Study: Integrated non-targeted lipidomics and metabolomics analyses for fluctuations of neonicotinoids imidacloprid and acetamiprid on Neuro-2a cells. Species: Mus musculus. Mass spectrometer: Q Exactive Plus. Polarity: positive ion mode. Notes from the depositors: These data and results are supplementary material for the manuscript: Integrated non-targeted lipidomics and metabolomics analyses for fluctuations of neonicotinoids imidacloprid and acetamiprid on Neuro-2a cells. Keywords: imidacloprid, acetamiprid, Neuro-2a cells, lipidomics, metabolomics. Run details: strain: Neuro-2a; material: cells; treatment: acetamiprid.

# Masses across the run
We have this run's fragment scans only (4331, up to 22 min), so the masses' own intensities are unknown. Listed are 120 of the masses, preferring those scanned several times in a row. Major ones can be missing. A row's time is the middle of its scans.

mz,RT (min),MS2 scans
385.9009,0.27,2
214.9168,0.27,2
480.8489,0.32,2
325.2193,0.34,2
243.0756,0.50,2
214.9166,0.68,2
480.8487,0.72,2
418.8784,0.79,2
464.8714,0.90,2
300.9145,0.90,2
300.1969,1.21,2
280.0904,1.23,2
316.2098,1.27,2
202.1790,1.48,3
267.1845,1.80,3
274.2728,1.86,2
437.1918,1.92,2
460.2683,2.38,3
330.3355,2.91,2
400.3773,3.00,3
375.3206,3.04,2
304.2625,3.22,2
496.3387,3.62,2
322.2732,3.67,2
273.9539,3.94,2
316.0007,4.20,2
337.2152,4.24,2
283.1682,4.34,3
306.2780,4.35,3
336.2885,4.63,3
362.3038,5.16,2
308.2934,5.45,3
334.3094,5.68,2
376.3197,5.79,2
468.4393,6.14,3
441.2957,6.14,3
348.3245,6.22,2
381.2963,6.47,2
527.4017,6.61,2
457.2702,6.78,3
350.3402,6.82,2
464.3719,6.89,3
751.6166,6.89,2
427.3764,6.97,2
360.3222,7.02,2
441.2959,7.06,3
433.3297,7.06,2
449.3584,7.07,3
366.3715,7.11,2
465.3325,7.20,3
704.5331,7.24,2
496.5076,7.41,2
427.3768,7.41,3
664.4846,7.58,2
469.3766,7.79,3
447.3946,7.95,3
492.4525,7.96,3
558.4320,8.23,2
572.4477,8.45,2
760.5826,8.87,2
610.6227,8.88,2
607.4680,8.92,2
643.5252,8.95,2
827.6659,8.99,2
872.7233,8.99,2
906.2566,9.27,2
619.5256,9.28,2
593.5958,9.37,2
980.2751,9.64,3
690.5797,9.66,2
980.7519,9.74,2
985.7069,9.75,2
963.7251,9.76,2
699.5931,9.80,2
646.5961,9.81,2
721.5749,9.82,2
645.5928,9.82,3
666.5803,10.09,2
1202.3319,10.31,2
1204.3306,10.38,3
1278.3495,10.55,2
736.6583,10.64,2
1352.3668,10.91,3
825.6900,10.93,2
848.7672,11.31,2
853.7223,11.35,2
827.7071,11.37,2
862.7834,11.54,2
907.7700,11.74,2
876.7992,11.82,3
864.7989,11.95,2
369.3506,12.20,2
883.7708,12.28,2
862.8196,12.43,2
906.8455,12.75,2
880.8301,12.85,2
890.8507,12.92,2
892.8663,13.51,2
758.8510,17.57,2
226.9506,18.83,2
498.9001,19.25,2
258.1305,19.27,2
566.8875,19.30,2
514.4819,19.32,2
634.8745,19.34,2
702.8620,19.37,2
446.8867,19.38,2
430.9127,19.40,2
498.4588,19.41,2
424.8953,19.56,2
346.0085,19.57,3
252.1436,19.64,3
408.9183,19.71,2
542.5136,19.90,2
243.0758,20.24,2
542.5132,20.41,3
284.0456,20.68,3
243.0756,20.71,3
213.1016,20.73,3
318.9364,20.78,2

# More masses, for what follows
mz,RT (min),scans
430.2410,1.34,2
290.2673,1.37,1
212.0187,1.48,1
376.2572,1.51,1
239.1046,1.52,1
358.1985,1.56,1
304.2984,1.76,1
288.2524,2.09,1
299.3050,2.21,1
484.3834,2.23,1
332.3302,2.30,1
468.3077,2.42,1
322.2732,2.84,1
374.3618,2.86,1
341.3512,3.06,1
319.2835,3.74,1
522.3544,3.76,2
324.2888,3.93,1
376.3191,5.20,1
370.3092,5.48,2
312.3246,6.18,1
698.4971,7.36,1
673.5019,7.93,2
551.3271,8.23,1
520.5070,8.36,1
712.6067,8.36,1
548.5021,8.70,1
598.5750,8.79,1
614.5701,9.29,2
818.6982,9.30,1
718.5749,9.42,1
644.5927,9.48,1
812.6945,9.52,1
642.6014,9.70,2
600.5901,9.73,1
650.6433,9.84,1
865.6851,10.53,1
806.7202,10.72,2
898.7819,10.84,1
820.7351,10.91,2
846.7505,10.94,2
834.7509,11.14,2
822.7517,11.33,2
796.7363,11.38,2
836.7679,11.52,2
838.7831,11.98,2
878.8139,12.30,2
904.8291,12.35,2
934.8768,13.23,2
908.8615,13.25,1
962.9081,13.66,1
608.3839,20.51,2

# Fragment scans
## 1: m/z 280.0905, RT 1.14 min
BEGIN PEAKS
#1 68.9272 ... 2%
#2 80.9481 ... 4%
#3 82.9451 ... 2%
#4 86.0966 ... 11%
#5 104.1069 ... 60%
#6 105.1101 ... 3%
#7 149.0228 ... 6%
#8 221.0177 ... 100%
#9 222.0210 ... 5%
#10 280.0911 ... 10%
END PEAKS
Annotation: [M+Na]+ of C8H20NO6P: Glycero-3-phosphocholine, C[N+](C)(C)CCOP(=O)([O-])OCC(O)CO. Class: Glycerophospholipids.
Peak assignments:
- 86.0966 = C5H12N+
- 104.1069 = C5H14NO+ choline
- 221.0177 = C5H11NaO6P+
- 280.0911 = C8H20NNaO6P+ (precursor)
Possible structures for C8H20NO6P [M+Na]+ (probability):
- 0.97 Glycero-3-phosphocholine, C[N+](C)(C)CCOP(=O)([O-])OCC(O)CO
- 0.03 none of these

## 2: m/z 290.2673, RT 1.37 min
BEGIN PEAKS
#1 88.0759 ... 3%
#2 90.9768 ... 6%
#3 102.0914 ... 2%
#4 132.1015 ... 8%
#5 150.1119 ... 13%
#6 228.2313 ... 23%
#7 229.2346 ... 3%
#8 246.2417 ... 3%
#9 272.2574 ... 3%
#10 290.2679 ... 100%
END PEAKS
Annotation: Tentatively decyl-tris(2-hydroxyethyl)azanium, CCCCCCCCCC[N+](CCO)(CCO)CCO or a related isomer (C16H36NO3, [M]+).
Peak assignments:
- 88.0759 = C4H10NO+
- 102.0914 = C5H12NO+
- 132.1015 = C6H14NO2+
- 150.1119 = C6H16NO3+
- 228.2313 = C14H30NO+
- 246.2417 = C14H32NO2+
- 272.2574 = C16H34NO2+
- 290.2679 = C16H36NO3+ (precursor)

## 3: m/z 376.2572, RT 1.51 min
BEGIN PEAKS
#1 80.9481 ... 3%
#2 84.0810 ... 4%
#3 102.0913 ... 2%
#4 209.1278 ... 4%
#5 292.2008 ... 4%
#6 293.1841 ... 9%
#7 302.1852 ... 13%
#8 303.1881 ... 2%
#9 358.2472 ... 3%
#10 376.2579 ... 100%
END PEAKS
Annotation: [M+H]+ of C21H33N3O3, probably CC(C)(C)C(=O)Nc1cc(NC(=O)C(C)(C)C)cc(NC(=O)C(C)(C)C)c1.
Peak assignments:
- 84.0810 = C5H10N+
- 102.0913 = C5H12NO+
- 209.1278 = C11H17N2O2+
- 292.2008 = C16H26N3O2+
- 302.1852 = C17H24N3O2+
- 358.2472 = C21H32N3O2+
- 376.2579 = C21H34N3O3+ (precursor)
Possible structures for C21H33N3O3 [M+H]+ (probability):
- 0.74 CC(C)(C)C(=O)Nc1cc(NC(=O)C(C)(C)C)cc(NC(=O)C(C)(C)C)c1
- 0.26 none of these

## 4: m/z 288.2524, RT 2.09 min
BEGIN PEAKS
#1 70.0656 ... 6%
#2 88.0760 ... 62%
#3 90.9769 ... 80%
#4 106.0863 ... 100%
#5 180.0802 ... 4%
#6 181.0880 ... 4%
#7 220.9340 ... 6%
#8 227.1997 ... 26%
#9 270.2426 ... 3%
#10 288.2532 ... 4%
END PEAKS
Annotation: Lauryl diethanolamide, CCCCCCCCCCCC(=O)N(CCO)CCO or a close isomer (C16H33NO3, [M+H]+). Class: Fatty Acyls.
Peak assignments:
- 70.0656 = C4H8N+
- 88.0760 = C4H10NO+
- 106.0863 = C4H12NO2+
- 227.1997 = C14H27O2+
- 288.2532 = C16H34NO3+ (precursor)

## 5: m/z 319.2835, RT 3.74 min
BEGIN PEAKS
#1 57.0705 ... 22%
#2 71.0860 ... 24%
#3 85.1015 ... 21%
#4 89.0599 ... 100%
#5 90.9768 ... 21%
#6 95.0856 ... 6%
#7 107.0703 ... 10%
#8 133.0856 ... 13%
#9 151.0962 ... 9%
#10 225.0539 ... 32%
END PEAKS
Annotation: Tentatively Triethylene Glycol Monododecyl Ether, CCCCCCCCCCCCOCCOCCOCCO or a related isomer (C18H38O4, [M+H]+). Class: Organooxygen compounds.
Peak assignments:
- 57.0705 = C4H9+
- 71.0860 = C5H11+
- 85.1015 = C6H13+
- 95.0856 = C7H11+
- 107.0703 = C4H11O3+
- 151.0962 = C6H15O4+

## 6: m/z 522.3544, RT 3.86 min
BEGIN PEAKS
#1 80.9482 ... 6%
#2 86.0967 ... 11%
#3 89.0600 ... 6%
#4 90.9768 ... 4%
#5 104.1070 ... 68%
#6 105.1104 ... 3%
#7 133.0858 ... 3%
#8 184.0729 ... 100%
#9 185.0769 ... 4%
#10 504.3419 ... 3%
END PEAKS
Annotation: Fragments are those of a lysophosphatidylcholine. Mass fits LPC 18:1, C26H52NO7P, as [M+H]+.
Peak assignments:
- 86.0967 = C5H12N+
- 104.1070 = C5H14NO+
- 184.0729 = C5H15NO4P+

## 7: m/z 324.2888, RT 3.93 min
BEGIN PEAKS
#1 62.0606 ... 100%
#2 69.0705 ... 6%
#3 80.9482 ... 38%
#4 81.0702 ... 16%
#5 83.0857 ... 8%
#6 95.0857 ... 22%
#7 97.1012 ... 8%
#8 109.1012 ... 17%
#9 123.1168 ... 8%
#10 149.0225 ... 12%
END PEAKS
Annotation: Fragments are those of a N-acylethanolamine. Mass fits NAE 18:2, C20H37NO2, as [M+H]+.
Peak assignments:
- 62.0606 = C2H8NO+
- 69.0705 = C5H9+
- 81.0702 = C6H9+
- 83.0857 = C6H11+
- 95.0857 = C7H11+
- 97.1012 = C7H13+
- 109.1012 = C8H13+

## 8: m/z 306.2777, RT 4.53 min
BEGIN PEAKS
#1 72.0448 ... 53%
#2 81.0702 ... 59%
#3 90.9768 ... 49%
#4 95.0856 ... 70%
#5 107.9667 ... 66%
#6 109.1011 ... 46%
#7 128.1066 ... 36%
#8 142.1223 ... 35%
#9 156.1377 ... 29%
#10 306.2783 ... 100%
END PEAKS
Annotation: Tentatively the lipid FA 18:3 amide of dimethylamine (C20H35NO, [M+H]+).
Peak assignments:
- 72.0448 = C3H6NO+
- 81.0702 = C6H9+
- 95.0856 = C7H11+
- 109.1011 = C8H13+
- 128.1066 = C7H14NO+
- 142.1223 = C8H16NO+
- 156.1377 = C9H18NO+
- 306.2783 = C20H36NO+ (precursor)

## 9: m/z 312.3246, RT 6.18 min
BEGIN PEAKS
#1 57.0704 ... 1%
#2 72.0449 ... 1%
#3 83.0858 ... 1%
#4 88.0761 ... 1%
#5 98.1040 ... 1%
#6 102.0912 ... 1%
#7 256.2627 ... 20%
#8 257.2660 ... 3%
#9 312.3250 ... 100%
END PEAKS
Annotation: Tentatively N-ethyloctadecanamide, CCCCCCCCCCCCCCCCCC(=O)NCC or a related isomer (C20H41NO, [M+H]+). Class: Fatty Acyls.
Peak assignments:
- 57.0704 = C4H9+
- 72.0449 = C3H6NO+
- 256.2627 = C16H34NO+
- 312.3250 = C20H42NO+ (precursor)

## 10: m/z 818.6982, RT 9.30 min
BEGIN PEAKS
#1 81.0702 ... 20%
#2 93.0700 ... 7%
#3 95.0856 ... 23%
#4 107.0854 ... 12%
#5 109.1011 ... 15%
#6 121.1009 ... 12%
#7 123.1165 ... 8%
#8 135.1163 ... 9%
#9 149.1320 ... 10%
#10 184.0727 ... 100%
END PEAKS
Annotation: Lipid: PC O-39:0 (C47H96NO7P, [M+H]+). Sum composition; the individual chains are not resolved.
Peak assignments:
- 81.0702 = C6H9+
- 93.0700 = C7H9+
- 95.0856 = C7H11+
- 107.0854 = C8H11+
- 109.1011 = C8H13+
- 135.1163 = C10H15+
- 149.1320 = C11H17+
- 184.0727 = C5H15NO4P+

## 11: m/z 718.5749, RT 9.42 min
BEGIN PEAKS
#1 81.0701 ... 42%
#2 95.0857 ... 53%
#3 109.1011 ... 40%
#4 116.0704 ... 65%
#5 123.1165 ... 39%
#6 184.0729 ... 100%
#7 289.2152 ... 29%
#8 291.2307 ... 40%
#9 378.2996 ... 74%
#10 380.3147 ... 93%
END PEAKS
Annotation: Lipid: PC O-32:1 (C40H80NO7P, [M+H]+).
Peak assignments:
- 81.0701 = C6H9+
- 95.0857 = C7H11+
- 109.1011 = C8H13+
- 116.0704 = C5H10NO2+
- 184.0729 = C5H15NO4P+
- 289.2152 = C19H29O2+
- 291.2307 = C19H31O2+
- 378.2996 = C23H40NO3+
- 380.3147 = C23H42NO3+

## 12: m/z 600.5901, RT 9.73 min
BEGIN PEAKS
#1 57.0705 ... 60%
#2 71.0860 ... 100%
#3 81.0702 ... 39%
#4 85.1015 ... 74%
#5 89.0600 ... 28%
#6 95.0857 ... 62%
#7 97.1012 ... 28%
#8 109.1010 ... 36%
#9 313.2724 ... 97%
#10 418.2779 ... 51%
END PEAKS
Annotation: Tentatively 2,3-dihydroxypropyl 6,6-bis(6-methylheptyl)octadecanoate, CCCCCCCCCCCCC(CCCCCC(C)C)(CCCCCC(C)C)CCCCC(=O)OCC(O)CO or a related isomer (C37H74O4, [M+NH4]+). Class: Glycerolipids.
Peak assignments:
- 57.0705 = C4H9+
- 71.0860 = C5H11+
- 81.0702 = C6H9+
- 85.1015 = C6H13+
- 95.0857 = C7H11+
- 97.1012 = C7H13+
- 109.1010 = C8H13+
- 313.2724 = C19H37O3+

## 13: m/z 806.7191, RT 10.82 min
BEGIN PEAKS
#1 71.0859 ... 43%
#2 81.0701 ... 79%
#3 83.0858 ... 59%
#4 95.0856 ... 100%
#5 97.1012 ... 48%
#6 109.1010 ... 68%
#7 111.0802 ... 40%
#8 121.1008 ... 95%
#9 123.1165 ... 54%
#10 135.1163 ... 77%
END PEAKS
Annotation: Level 3: TG 47:2 | C50H92O6 | [M+NH4]+. Sum composition; the individual chains are not resolved.
Peak assignments:
- 71.0859 = C5H11+
- 81.0701 = C6H9+
- 83.0858 = C6H11+
- 95.0856 = C7H11+
- 97.1012 = C7H13+
- 109.1010 = C8H13+
- 111.0802 = C7H11O+
- 135.1163 = C10H15+

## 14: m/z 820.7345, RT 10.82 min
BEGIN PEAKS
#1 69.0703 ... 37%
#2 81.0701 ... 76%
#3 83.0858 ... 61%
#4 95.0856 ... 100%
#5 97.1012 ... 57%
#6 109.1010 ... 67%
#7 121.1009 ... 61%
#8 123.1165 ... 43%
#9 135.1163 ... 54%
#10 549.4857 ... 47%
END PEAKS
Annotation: [M+NH4]+ of TG 48:2, C51H94O6 (rule-based lipid annotation). Only the total of carbons and double bonds is known.
Peak assignments:
- 69.0703 = C5H9+
- 81.0701 = C6H9+
- 83.0858 = C6H11+
- 95.0856 = C7H11+
- 97.1012 = C7H13+
- 109.1010 = C8H13+
- 135.1163 = C10H15+
- 549.4857 = C35H65O4+

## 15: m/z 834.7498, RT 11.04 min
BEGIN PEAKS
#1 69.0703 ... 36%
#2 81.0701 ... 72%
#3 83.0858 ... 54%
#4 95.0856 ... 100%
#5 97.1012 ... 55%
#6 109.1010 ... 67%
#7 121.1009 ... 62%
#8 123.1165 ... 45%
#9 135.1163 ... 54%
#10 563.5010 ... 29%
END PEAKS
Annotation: [M+NH4]+ of TG 49:2, C52H96O6 (rule-based lipid annotation). Only the total of carbons and double bonds is known.
Peak assignments:
- 69.0703 = C5H9+
- 81.0701 = C6H9+
- 83.0858 = C6H11+
- 95.0856 = C7H11+
- 97.1012 = C7H13+
- 109.1010 = C8H13+
- 135.1163 = C10H15+
- 563.5010 = C36H67O4+

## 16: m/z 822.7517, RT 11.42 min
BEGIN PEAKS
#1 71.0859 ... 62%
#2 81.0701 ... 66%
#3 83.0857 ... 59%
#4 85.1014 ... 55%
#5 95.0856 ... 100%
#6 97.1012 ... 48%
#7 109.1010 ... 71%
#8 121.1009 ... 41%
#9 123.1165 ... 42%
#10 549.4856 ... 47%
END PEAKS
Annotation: triacylglycerol; TG 48:1; C51H96O6; [M+NH4]+. Only the total of carbons and double bonds is known.
Peak assignments:
- 71.0859 = C5H11+
- 81.0701 = C6H9+
- 83.0857 = C6H11+
- 85.1014 = C6H13+
- 95.0856 = C7H11+
- 97.1012 = C7H13+
- 109.1010 = C8H13+
- 549.4856 = C35H65O4+

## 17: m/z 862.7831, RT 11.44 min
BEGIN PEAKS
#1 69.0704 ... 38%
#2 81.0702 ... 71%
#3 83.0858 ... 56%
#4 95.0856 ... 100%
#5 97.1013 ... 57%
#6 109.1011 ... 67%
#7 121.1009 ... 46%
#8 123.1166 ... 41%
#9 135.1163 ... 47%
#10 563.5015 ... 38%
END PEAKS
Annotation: Level 3: TG 51:2 | C54H100O6 | [M+NH4]+. Only the total of carbons and double bonds is known.
Peak assignments:
- 69.0704 = C5H9+
- 81.0702 = C6H9+
- 83.0858 = C6H11+
- 95.0856 = C7H11+
- 97.1013 = C7H13+
- 109.1011 = C8H13+
- 135.1163 = C10H15+
- 563.5015 = C36H67O4+

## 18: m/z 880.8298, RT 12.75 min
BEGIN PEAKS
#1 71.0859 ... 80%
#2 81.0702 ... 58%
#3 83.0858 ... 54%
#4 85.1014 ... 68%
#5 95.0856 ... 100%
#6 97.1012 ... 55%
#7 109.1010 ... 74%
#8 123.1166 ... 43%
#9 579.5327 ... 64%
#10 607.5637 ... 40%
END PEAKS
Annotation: Lipid: TG 52:0 (C55H106O6, [M+NH4]+). Sum composition; the individual chains are not resolved.
Peak assignments:
- 71.0859 = C5H11+
- 81.0702 = C6H9+
- 83.0858 = C6H11+
- 85.1014 = C6H13+
- 95.0856 = C7H11+
- 97.1012 = C7H13+
- 109.1010 = C8H13+
- 579.5327 = C37H71O4+
- 607.5637 = C39H75O4+

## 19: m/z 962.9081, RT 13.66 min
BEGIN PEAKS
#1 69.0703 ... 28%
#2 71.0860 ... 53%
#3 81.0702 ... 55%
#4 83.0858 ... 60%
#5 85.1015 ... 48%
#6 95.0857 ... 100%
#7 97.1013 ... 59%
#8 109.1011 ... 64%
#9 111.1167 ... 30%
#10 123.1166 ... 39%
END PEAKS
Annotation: triacylglycerol; TG 58:1; C61H116O6; [M+NH4]+. Only the total of carbons and double bonds is known.
Peak assignments:
- 69.0703 = C5H9+
- 71.0860 = C5H11+
- 81.0702 = C6H9+
- 83.0858 = C6H11+
- 85.1015 = C6H13+
- 95.0857 = C7H11+
- 97.1013 = C7H13+
- 109.1011 = C8H13+
- 111.1167 = C8H15+

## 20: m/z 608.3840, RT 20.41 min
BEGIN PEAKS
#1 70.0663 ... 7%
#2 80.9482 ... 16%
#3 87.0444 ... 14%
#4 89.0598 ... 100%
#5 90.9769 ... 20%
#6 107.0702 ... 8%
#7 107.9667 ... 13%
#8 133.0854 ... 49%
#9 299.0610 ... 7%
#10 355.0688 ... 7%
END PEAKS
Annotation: [M+NH4]+ of C26H54O14; best candidate, uncertain: HO-PEG13-OH, OCCOCCOCCOCCOCCOCCOCCOCCOCCOCCOCCOCCOCCO. Class: Organooxygen compounds.
Peak assignments:
- 87.0444 = C4H7O2+
- 89.0598 = C4H9O2+
- 107.0702 = C4H11O3+
- 133.0854 = C6H13O3+
- 299.0610 = C9H15O11+
Possible structures for C26H54O14 [M+NH4]+ (probability):
- 0.57 HO-PEG13-OH, OCCOCCOCCOCCOCCOCCOCCOCCOCCOCCOCCOCCOCCO
- 0.43 none of these

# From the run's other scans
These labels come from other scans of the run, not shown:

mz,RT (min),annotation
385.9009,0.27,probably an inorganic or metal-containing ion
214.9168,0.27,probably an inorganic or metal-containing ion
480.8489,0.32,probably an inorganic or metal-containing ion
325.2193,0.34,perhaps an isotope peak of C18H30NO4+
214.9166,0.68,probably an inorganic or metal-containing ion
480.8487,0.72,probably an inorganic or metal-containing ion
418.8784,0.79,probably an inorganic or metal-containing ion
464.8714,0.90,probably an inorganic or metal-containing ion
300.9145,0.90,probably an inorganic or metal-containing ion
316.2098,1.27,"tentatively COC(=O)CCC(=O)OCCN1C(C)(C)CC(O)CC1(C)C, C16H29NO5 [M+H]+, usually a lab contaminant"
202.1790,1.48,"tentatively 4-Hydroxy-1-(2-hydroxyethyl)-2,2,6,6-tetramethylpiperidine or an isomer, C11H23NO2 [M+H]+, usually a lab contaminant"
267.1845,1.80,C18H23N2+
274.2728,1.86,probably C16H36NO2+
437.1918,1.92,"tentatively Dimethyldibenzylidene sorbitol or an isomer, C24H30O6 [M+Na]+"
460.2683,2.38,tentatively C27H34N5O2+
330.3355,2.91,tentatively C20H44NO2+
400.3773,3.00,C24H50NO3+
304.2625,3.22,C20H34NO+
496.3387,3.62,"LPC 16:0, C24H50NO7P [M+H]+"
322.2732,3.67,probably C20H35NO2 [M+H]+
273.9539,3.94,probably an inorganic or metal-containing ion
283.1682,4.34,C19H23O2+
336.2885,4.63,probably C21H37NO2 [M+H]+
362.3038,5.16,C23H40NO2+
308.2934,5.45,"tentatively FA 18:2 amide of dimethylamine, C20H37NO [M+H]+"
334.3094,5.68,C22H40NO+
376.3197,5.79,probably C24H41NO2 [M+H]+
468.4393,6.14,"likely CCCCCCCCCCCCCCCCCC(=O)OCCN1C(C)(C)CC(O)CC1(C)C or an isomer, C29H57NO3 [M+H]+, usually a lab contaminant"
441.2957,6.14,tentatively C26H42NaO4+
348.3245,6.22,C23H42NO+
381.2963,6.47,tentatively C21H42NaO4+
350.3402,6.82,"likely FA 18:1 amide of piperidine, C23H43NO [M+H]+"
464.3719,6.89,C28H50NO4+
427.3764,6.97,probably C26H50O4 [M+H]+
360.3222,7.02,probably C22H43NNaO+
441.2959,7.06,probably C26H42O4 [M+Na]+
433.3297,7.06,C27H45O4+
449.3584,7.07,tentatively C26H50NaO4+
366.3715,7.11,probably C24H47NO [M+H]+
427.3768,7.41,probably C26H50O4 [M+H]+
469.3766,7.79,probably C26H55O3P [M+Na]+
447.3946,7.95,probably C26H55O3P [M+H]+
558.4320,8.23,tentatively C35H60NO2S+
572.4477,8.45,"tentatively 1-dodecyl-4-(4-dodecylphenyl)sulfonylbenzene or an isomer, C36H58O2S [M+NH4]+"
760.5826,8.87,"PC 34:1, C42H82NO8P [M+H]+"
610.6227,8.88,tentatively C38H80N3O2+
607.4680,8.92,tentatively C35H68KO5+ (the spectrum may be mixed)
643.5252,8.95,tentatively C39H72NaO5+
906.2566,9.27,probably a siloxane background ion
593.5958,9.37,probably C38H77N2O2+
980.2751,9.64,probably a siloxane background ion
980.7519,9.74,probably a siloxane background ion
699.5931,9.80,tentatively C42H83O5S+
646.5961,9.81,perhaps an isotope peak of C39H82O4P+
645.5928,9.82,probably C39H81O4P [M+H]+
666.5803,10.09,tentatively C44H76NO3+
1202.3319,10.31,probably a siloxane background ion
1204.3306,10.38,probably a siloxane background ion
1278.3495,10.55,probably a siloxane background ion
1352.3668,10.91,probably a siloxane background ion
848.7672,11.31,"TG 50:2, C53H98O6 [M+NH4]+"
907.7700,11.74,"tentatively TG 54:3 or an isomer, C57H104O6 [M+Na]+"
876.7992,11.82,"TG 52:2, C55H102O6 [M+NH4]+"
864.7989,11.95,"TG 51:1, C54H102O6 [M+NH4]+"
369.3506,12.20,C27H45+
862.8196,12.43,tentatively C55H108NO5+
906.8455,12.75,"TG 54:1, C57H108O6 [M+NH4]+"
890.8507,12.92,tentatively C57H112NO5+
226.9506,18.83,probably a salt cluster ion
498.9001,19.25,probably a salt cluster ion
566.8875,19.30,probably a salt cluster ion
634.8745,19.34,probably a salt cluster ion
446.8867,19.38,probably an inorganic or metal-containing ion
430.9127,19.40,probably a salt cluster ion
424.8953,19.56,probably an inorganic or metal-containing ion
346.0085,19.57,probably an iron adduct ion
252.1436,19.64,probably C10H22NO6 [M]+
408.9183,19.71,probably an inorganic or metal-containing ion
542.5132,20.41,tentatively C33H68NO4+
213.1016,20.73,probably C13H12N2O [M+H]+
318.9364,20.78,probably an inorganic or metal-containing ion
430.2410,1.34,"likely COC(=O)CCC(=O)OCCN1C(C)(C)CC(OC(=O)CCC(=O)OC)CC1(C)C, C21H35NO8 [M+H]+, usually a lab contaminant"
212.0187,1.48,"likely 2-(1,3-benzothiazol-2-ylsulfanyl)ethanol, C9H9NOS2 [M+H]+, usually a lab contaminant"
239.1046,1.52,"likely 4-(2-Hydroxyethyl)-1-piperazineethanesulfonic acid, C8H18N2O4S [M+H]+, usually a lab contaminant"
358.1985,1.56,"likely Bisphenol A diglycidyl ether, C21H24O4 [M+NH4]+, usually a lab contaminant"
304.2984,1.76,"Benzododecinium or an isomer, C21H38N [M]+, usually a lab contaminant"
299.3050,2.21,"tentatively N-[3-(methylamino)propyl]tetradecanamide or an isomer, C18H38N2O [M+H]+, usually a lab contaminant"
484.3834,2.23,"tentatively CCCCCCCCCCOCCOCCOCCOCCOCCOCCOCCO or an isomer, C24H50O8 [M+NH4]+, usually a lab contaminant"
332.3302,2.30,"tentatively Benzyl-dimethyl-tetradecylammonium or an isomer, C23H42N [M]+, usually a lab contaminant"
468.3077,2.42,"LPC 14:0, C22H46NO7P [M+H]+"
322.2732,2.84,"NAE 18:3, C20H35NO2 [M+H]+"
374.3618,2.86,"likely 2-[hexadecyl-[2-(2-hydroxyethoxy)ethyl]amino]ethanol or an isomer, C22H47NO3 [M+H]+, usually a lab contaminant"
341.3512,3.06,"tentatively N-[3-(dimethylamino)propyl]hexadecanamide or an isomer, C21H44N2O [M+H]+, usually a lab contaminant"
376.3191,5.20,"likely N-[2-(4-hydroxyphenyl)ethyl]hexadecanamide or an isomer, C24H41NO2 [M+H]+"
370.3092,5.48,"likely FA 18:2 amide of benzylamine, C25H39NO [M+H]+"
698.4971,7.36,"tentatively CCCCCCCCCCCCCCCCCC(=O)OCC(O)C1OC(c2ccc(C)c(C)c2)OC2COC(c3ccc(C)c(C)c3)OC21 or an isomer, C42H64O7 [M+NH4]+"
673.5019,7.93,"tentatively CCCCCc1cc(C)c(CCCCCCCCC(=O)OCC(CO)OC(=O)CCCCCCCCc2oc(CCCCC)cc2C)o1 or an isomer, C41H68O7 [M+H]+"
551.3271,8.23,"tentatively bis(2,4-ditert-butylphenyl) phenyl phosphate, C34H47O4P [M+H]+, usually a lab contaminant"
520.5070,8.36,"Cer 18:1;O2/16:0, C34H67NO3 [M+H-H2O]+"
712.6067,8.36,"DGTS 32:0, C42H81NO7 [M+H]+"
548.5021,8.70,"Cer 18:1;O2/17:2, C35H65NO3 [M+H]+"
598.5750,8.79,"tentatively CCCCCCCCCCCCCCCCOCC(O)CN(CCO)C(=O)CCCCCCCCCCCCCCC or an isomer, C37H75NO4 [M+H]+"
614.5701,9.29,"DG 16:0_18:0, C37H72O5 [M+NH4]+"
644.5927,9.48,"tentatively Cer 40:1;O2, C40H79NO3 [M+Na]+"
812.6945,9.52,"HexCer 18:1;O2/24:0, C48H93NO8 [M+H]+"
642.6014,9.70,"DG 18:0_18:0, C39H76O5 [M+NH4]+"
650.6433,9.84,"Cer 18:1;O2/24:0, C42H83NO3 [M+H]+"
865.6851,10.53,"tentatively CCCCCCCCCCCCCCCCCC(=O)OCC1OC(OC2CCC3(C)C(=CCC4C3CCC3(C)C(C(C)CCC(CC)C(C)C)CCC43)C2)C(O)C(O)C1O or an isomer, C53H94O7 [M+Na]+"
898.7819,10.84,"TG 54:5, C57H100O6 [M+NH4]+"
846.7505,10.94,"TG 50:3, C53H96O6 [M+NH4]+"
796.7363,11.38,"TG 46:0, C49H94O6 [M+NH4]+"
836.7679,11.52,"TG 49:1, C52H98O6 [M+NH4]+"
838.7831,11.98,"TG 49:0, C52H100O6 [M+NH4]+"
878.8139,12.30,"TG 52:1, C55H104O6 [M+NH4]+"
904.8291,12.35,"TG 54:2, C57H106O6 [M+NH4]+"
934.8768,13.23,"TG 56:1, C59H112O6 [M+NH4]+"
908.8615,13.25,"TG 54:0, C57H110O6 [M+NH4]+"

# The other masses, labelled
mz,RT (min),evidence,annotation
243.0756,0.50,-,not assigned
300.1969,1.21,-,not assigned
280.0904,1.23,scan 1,"Glycero-3-phosphocholine, C8H20NO6P [M+Na]+"
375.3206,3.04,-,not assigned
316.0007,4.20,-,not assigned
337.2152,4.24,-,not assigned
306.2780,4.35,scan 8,"tentatively FA 18:3 amide of dimethylamine, C20H35NO [M+H]+"
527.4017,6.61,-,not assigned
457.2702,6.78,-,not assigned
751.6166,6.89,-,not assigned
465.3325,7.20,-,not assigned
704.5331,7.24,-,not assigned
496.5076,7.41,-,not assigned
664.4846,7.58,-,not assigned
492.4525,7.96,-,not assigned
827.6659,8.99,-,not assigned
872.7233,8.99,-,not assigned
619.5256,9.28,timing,probably [M+Na]+ of the molecule that gives 614.5701 (DG 16:0_18:0)
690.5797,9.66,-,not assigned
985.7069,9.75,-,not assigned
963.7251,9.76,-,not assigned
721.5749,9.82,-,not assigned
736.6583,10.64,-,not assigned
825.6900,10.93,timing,probably [M+Na]+ of the molecule that gives 820.7351 (TG 48:2)
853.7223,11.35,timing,probably [M+Na]+ of the molecule that gives 848.7672 (TG 50:2)
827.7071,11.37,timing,probably [M+Na]+ of the molecule that gives 822.7517 (TG 48:1)
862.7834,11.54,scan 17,"TG 51:2, C54H100O6 [M+NH4]+"
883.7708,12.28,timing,probably [M+Na]+ of the molecule that gives 878.8139 (TG 52:1)
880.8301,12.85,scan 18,"TG 52:0, C55H106O6 [M+NH4]+"
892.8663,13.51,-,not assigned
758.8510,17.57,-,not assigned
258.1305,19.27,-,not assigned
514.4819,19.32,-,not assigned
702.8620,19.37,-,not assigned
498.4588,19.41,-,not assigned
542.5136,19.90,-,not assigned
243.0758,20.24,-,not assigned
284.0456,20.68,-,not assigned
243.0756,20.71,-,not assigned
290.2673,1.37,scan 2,"tentatively decyl-tris(2-hydroxyethyl)azanium or an isomer, C16H36NO3 [M]+, usually a lab contaminant"
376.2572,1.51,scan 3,"likely CC(C)(C)C(=O)Nc1cc(NC(=O)C(C)(C)C)cc(NC(=O)C(C)(C)C)c1, C21H33N3O3 [M+H]+, usually a lab contaminant"
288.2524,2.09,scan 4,"Lauryl diethanolamide or an isomer, C16H33NO3 [M+H]+, usually a lab contaminant"
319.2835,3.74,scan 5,"tentatively Triethylene Glycol Monododecyl Ether or an isomer, C18H38O4 [M+H]+, usually a lab contaminant"
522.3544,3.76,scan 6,"LPC 18:1, C26H52NO7P [M+H]+"
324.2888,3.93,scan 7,"NAE 18:2, C20H37NO2 [M+H]+"
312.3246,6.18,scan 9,"tentatively N-ethyloctadecanamide or an isomer, C20H41NO [M+H]+, usually a lab contaminant"
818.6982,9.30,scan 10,"PC O-39:0, C47H96NO7P [M+H]+"
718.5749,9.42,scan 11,"PC O-32:1, C40H80NO7P [M+H]+"
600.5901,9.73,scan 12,"tentatively 2,3-dihydroxypropyl 6,6-bis(6-methylheptyl)octadecanoate or an isomer, C37H74O4 [M+NH4]+"
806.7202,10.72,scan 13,"TG 47:2, C50H92O6 [M+NH4]+"
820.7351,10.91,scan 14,"TG 48:2, C51H94O6 [M+NH4]+"
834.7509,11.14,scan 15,"TG 49:2, C52H96O6 [M+NH4]+"
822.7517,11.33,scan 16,"TG 48:1, C51H96O6 [M+NH4]+"
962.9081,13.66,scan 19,"TG 58:1, C61H116O6 [M+NH4]+"
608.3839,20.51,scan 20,"tentatively HO-PEG13-OH, C26H54O14 [M+NH4]+, usually a lab contaminant"

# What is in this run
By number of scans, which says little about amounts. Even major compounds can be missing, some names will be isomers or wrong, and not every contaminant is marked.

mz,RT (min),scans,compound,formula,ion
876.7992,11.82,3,TG 52:2,C55H102O6,[M+NH4]+
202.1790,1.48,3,"tentatively 4-Hydroxy-1-(2-hydroxyethyl)-2,2,6,6-tetramethylpiperidine or an isomer, usually a lab contaminant",C11H23NO2,[M+H]+
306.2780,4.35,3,tentatively FA 18:3 amide of dimethylamine,C20H35NO,[M+H]+
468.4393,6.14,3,"likely CCCCCCCCCCCCCCCCCC(=O)OCCN1C(C)(C)CC(O)CC1(C)C or an isomer, usually a lab contaminant",C29H57NO3,[M+H]+
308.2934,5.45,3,tentatively FA 18:2 amide of dimethylamine,C20H37NO,[M+H]+
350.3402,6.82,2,likely FA 18:1 amide of piperidine,C23H43NO,[M+H]+
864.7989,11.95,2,TG 51:1,C54H102O6,[M+NH4]+
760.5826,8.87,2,PC 34:1,C42H82NO8P,[M+H]+
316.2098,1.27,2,"tentatively COC(=O)CCC(=O)OCCN1C(C)(C)CC(O)CC1(C)C, usually a lab contaminant",C16H29NO5,[M+H]+
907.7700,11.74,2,tentatively TG 54:3 or an isomer,C57H104O6,[M+Na]+
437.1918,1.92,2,tentatively Dimethyldibenzylidene sorbitol or an isomer,C24H30O6,[M+Na]+
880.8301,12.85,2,TG 52:0,C55H106O6,[M+NH4]+
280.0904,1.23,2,Glycero-3-phosphocholine,C8H20NO6P,[M+Na]+
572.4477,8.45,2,tentatively 1-dodecyl-4-(4-dodecylphenyl)sulfonylbenzene or an isomer,C36H58O2S,[M+NH4]+
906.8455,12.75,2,TG 54:1,C57H108O6,[M+NH4]+
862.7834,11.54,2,TG 51:2,C54H100O6,[M+NH4]+
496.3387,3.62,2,LPC 16:0,C24H50NO7P,[M+H]+
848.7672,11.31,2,TG 50:2,C53H98O6,[M+NH4]+
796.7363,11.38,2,TG 46:0,C49H94O6,[M+NH4]+
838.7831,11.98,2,TG 49:0,C52H100O6,[M+NH4]+
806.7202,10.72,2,TG 47:2,C50H92O6,[M+NH4]+
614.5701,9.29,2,DG 16:0_18:0,C37H72O5,[M+NH4]+
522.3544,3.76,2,LPC 18:1,C26H52NO7P,[M+H]+
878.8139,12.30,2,TG 52:1,C55H104O6,[M+NH4]+
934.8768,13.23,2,TG 56:1,C59H112O6,[M+NH4]+
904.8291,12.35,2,TG 54:2,C57H106O6,[M+NH4]+
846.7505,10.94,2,TG 50:3,C53H96O6,[M+NH4]+
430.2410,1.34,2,"likely COC(=O)CCC(=O)OCCN1C(C)(C)CC(OC(=O)CCC(=O)OC)CC1(C)C, usually a lab contaminant",C21H35NO8,[M+H]+
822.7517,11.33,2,TG 48:1,C51H96O6,[M+NH4]+
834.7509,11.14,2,TG 49:2,C52H96O6,[M+NH4]+
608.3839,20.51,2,"tentatively HO-PEG13-OH, usually a lab contaminant",C26H54O14,[M+NH4]+
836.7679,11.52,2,TG 49:1,C52H98O6,[M+NH4]+
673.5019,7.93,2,tentatively CCCCCc1cc(C)c(CCCCCCCCC(=O)OCC(CO)OC(=O)CCCCCCCCc2oc(CCCCC)cc2C)o1 or an isomer,C41H68O7,[M+H]+
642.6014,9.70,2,DG 18:0_18:0,C39H76O5,[M+NH4]+
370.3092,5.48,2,likely FA 18:2 amide of benzylamine,C25H39NO,[M+H]+
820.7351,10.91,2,TG 48:2,C51H94O6,[M+NH4]+
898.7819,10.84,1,TG 54:5,C57H100O6,[M+NH4]+
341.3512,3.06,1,"tentatively N-[3-(dimethylamino)propyl]hexadecanamide or an isomer, usually a lab contaminant",C21H44N2O,[M+H]+
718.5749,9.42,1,PC O-32:1,C40H80NO7P,[M+H]+
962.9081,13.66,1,TG 58:1,C61H116O6,[M+NH4]+
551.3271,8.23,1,"tentatively bis(2,4-ditert-butylphenyl) phenyl phosphate, usually a lab contaminant",C34H47O4P,[M+H]+
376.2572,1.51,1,"likely CC(C)(C)C(=O)Nc1cc(NC(=O)C(C)(C)C)cc(NC(=O)C(C)(C)C)c1, usually a lab contaminant",C21H33N3O3,[M+H]+
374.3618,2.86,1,"likely 2-[hexadecyl-[2-(2-hydroxyethoxy)ethyl]amino]ethanol or an isomer, usually a lab contaminant",C22H47NO3,[M+H]+
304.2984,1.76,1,"Benzododecinium or an isomer, usually a lab contaminant",C21H38N,[M]+
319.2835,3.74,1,"tentatively Triethylene Glycol Monododecyl Ether or an isomer, usually a lab contaminant",C18H38O4,[M+H]+
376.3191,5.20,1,likely N-[2-(4-hydroxyphenyl)ethyl]hexadecanamide or an isomer,C24H41NO2,[M+H]+
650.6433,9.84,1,Cer 18:1;O2/24:0,C42H83NO3,[M+H]+
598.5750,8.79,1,tentatively CCCCCCCCCCCCCCCCOCC(O)CN(CCO)C(=O)CCCCCCCCCCCCCCC or an isomer,C37H75NO4,[M+H]+
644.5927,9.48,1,tentatively Cer 40:1;O2,C40H79NO3,[M+Na]+
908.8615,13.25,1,TG 54:0,C57H110O6,[M+NH4]+
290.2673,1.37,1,"tentatively decyl-tris(2-hydroxyethyl)azanium or an isomer, usually a lab contaminant",C16H36NO3,[M]+
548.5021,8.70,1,Cer 18:1;O2/17:2,C35H65NO3,[M+H]+
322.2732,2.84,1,NAE 18:3,C20H35NO2,[M+H]+
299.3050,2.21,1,"tentatively N-[3-(methylamino)propyl]tetradecanamide or an isomer, usually a lab contaminant",C18H38N2O,[M+H]+
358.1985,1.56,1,"likely Bisphenol A diglycidyl ether, usually a lab contaminant",C21H24O4,[M+NH4]+
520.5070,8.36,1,Cer 18:1;O2/16:0,C34H67NO3,[M+H-H2O]+
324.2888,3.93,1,NAE 18:2,C20H37NO2,[M+H]+
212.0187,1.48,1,"likely 2-(1,3-benzothiazol-2-ylsulfanyl)ethanol, usually a lab contaminant",C9H9NOS2,[M+H]+
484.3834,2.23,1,"tentatively CCCCCCCCCCOCCOCCOCCOCCOCCOCCOCCO or an isomer, usually a lab contaminant",C24H50O8,[M+NH4]+
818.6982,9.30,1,PC O-39:0,C47H96NO7P,[M+H]+
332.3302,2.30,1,"tentatively Benzyl-dimethyl-tetradecylammonium or an isomer, usually a lab contaminant",C23H42N,[M]+
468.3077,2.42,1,LPC 14:0,C22H46NO7P,[M+H]+
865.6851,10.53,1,tentatively CCCCCCCCCCCCCCCCCC(=O)OCC1OC(OC2CCC3(C)C(=CCC4C3CCC3(C)C(C(C)CCC(CC)C(C)C)CCC43)C2)C(O)C(O)C1O or an isomer,C53H94O7,[M+Na]+
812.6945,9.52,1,HexCer 18:1;O2/24:0,C48H93NO8,[M+H]+
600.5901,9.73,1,"tentatively 2,3-dihydroxypropyl 6,6-bis(6-methylheptyl)octadecanoate or an isomer",C37H74O4,[M+NH4]+
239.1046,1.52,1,"likely 4-(2-Hydroxyethyl)-1-piperazineethanesulfonic acid, usually a lab contaminant",C8H18N2O4S,[M+H]+
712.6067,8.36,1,DGTS 32:0,C42H81NO7,[M+H]+
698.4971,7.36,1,tentatively CCCCCCCCCCCCCCCCCC(=O)OCC(O)C1OC(c2ccc(C)c(C)c2)OC2COC(c3ccc(C)c(C)c3)OC21 or an isomer,C42H64O7,[M+NH4]+
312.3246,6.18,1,"tentatively N-ethyloctadecanamide or an isomer, usually a lab contaminant",C20H41NO,[M+H]+
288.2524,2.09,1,"Lauryl diethanolamide or an isomer, usually a lab contaminant",C16H33NO3,[M+H]+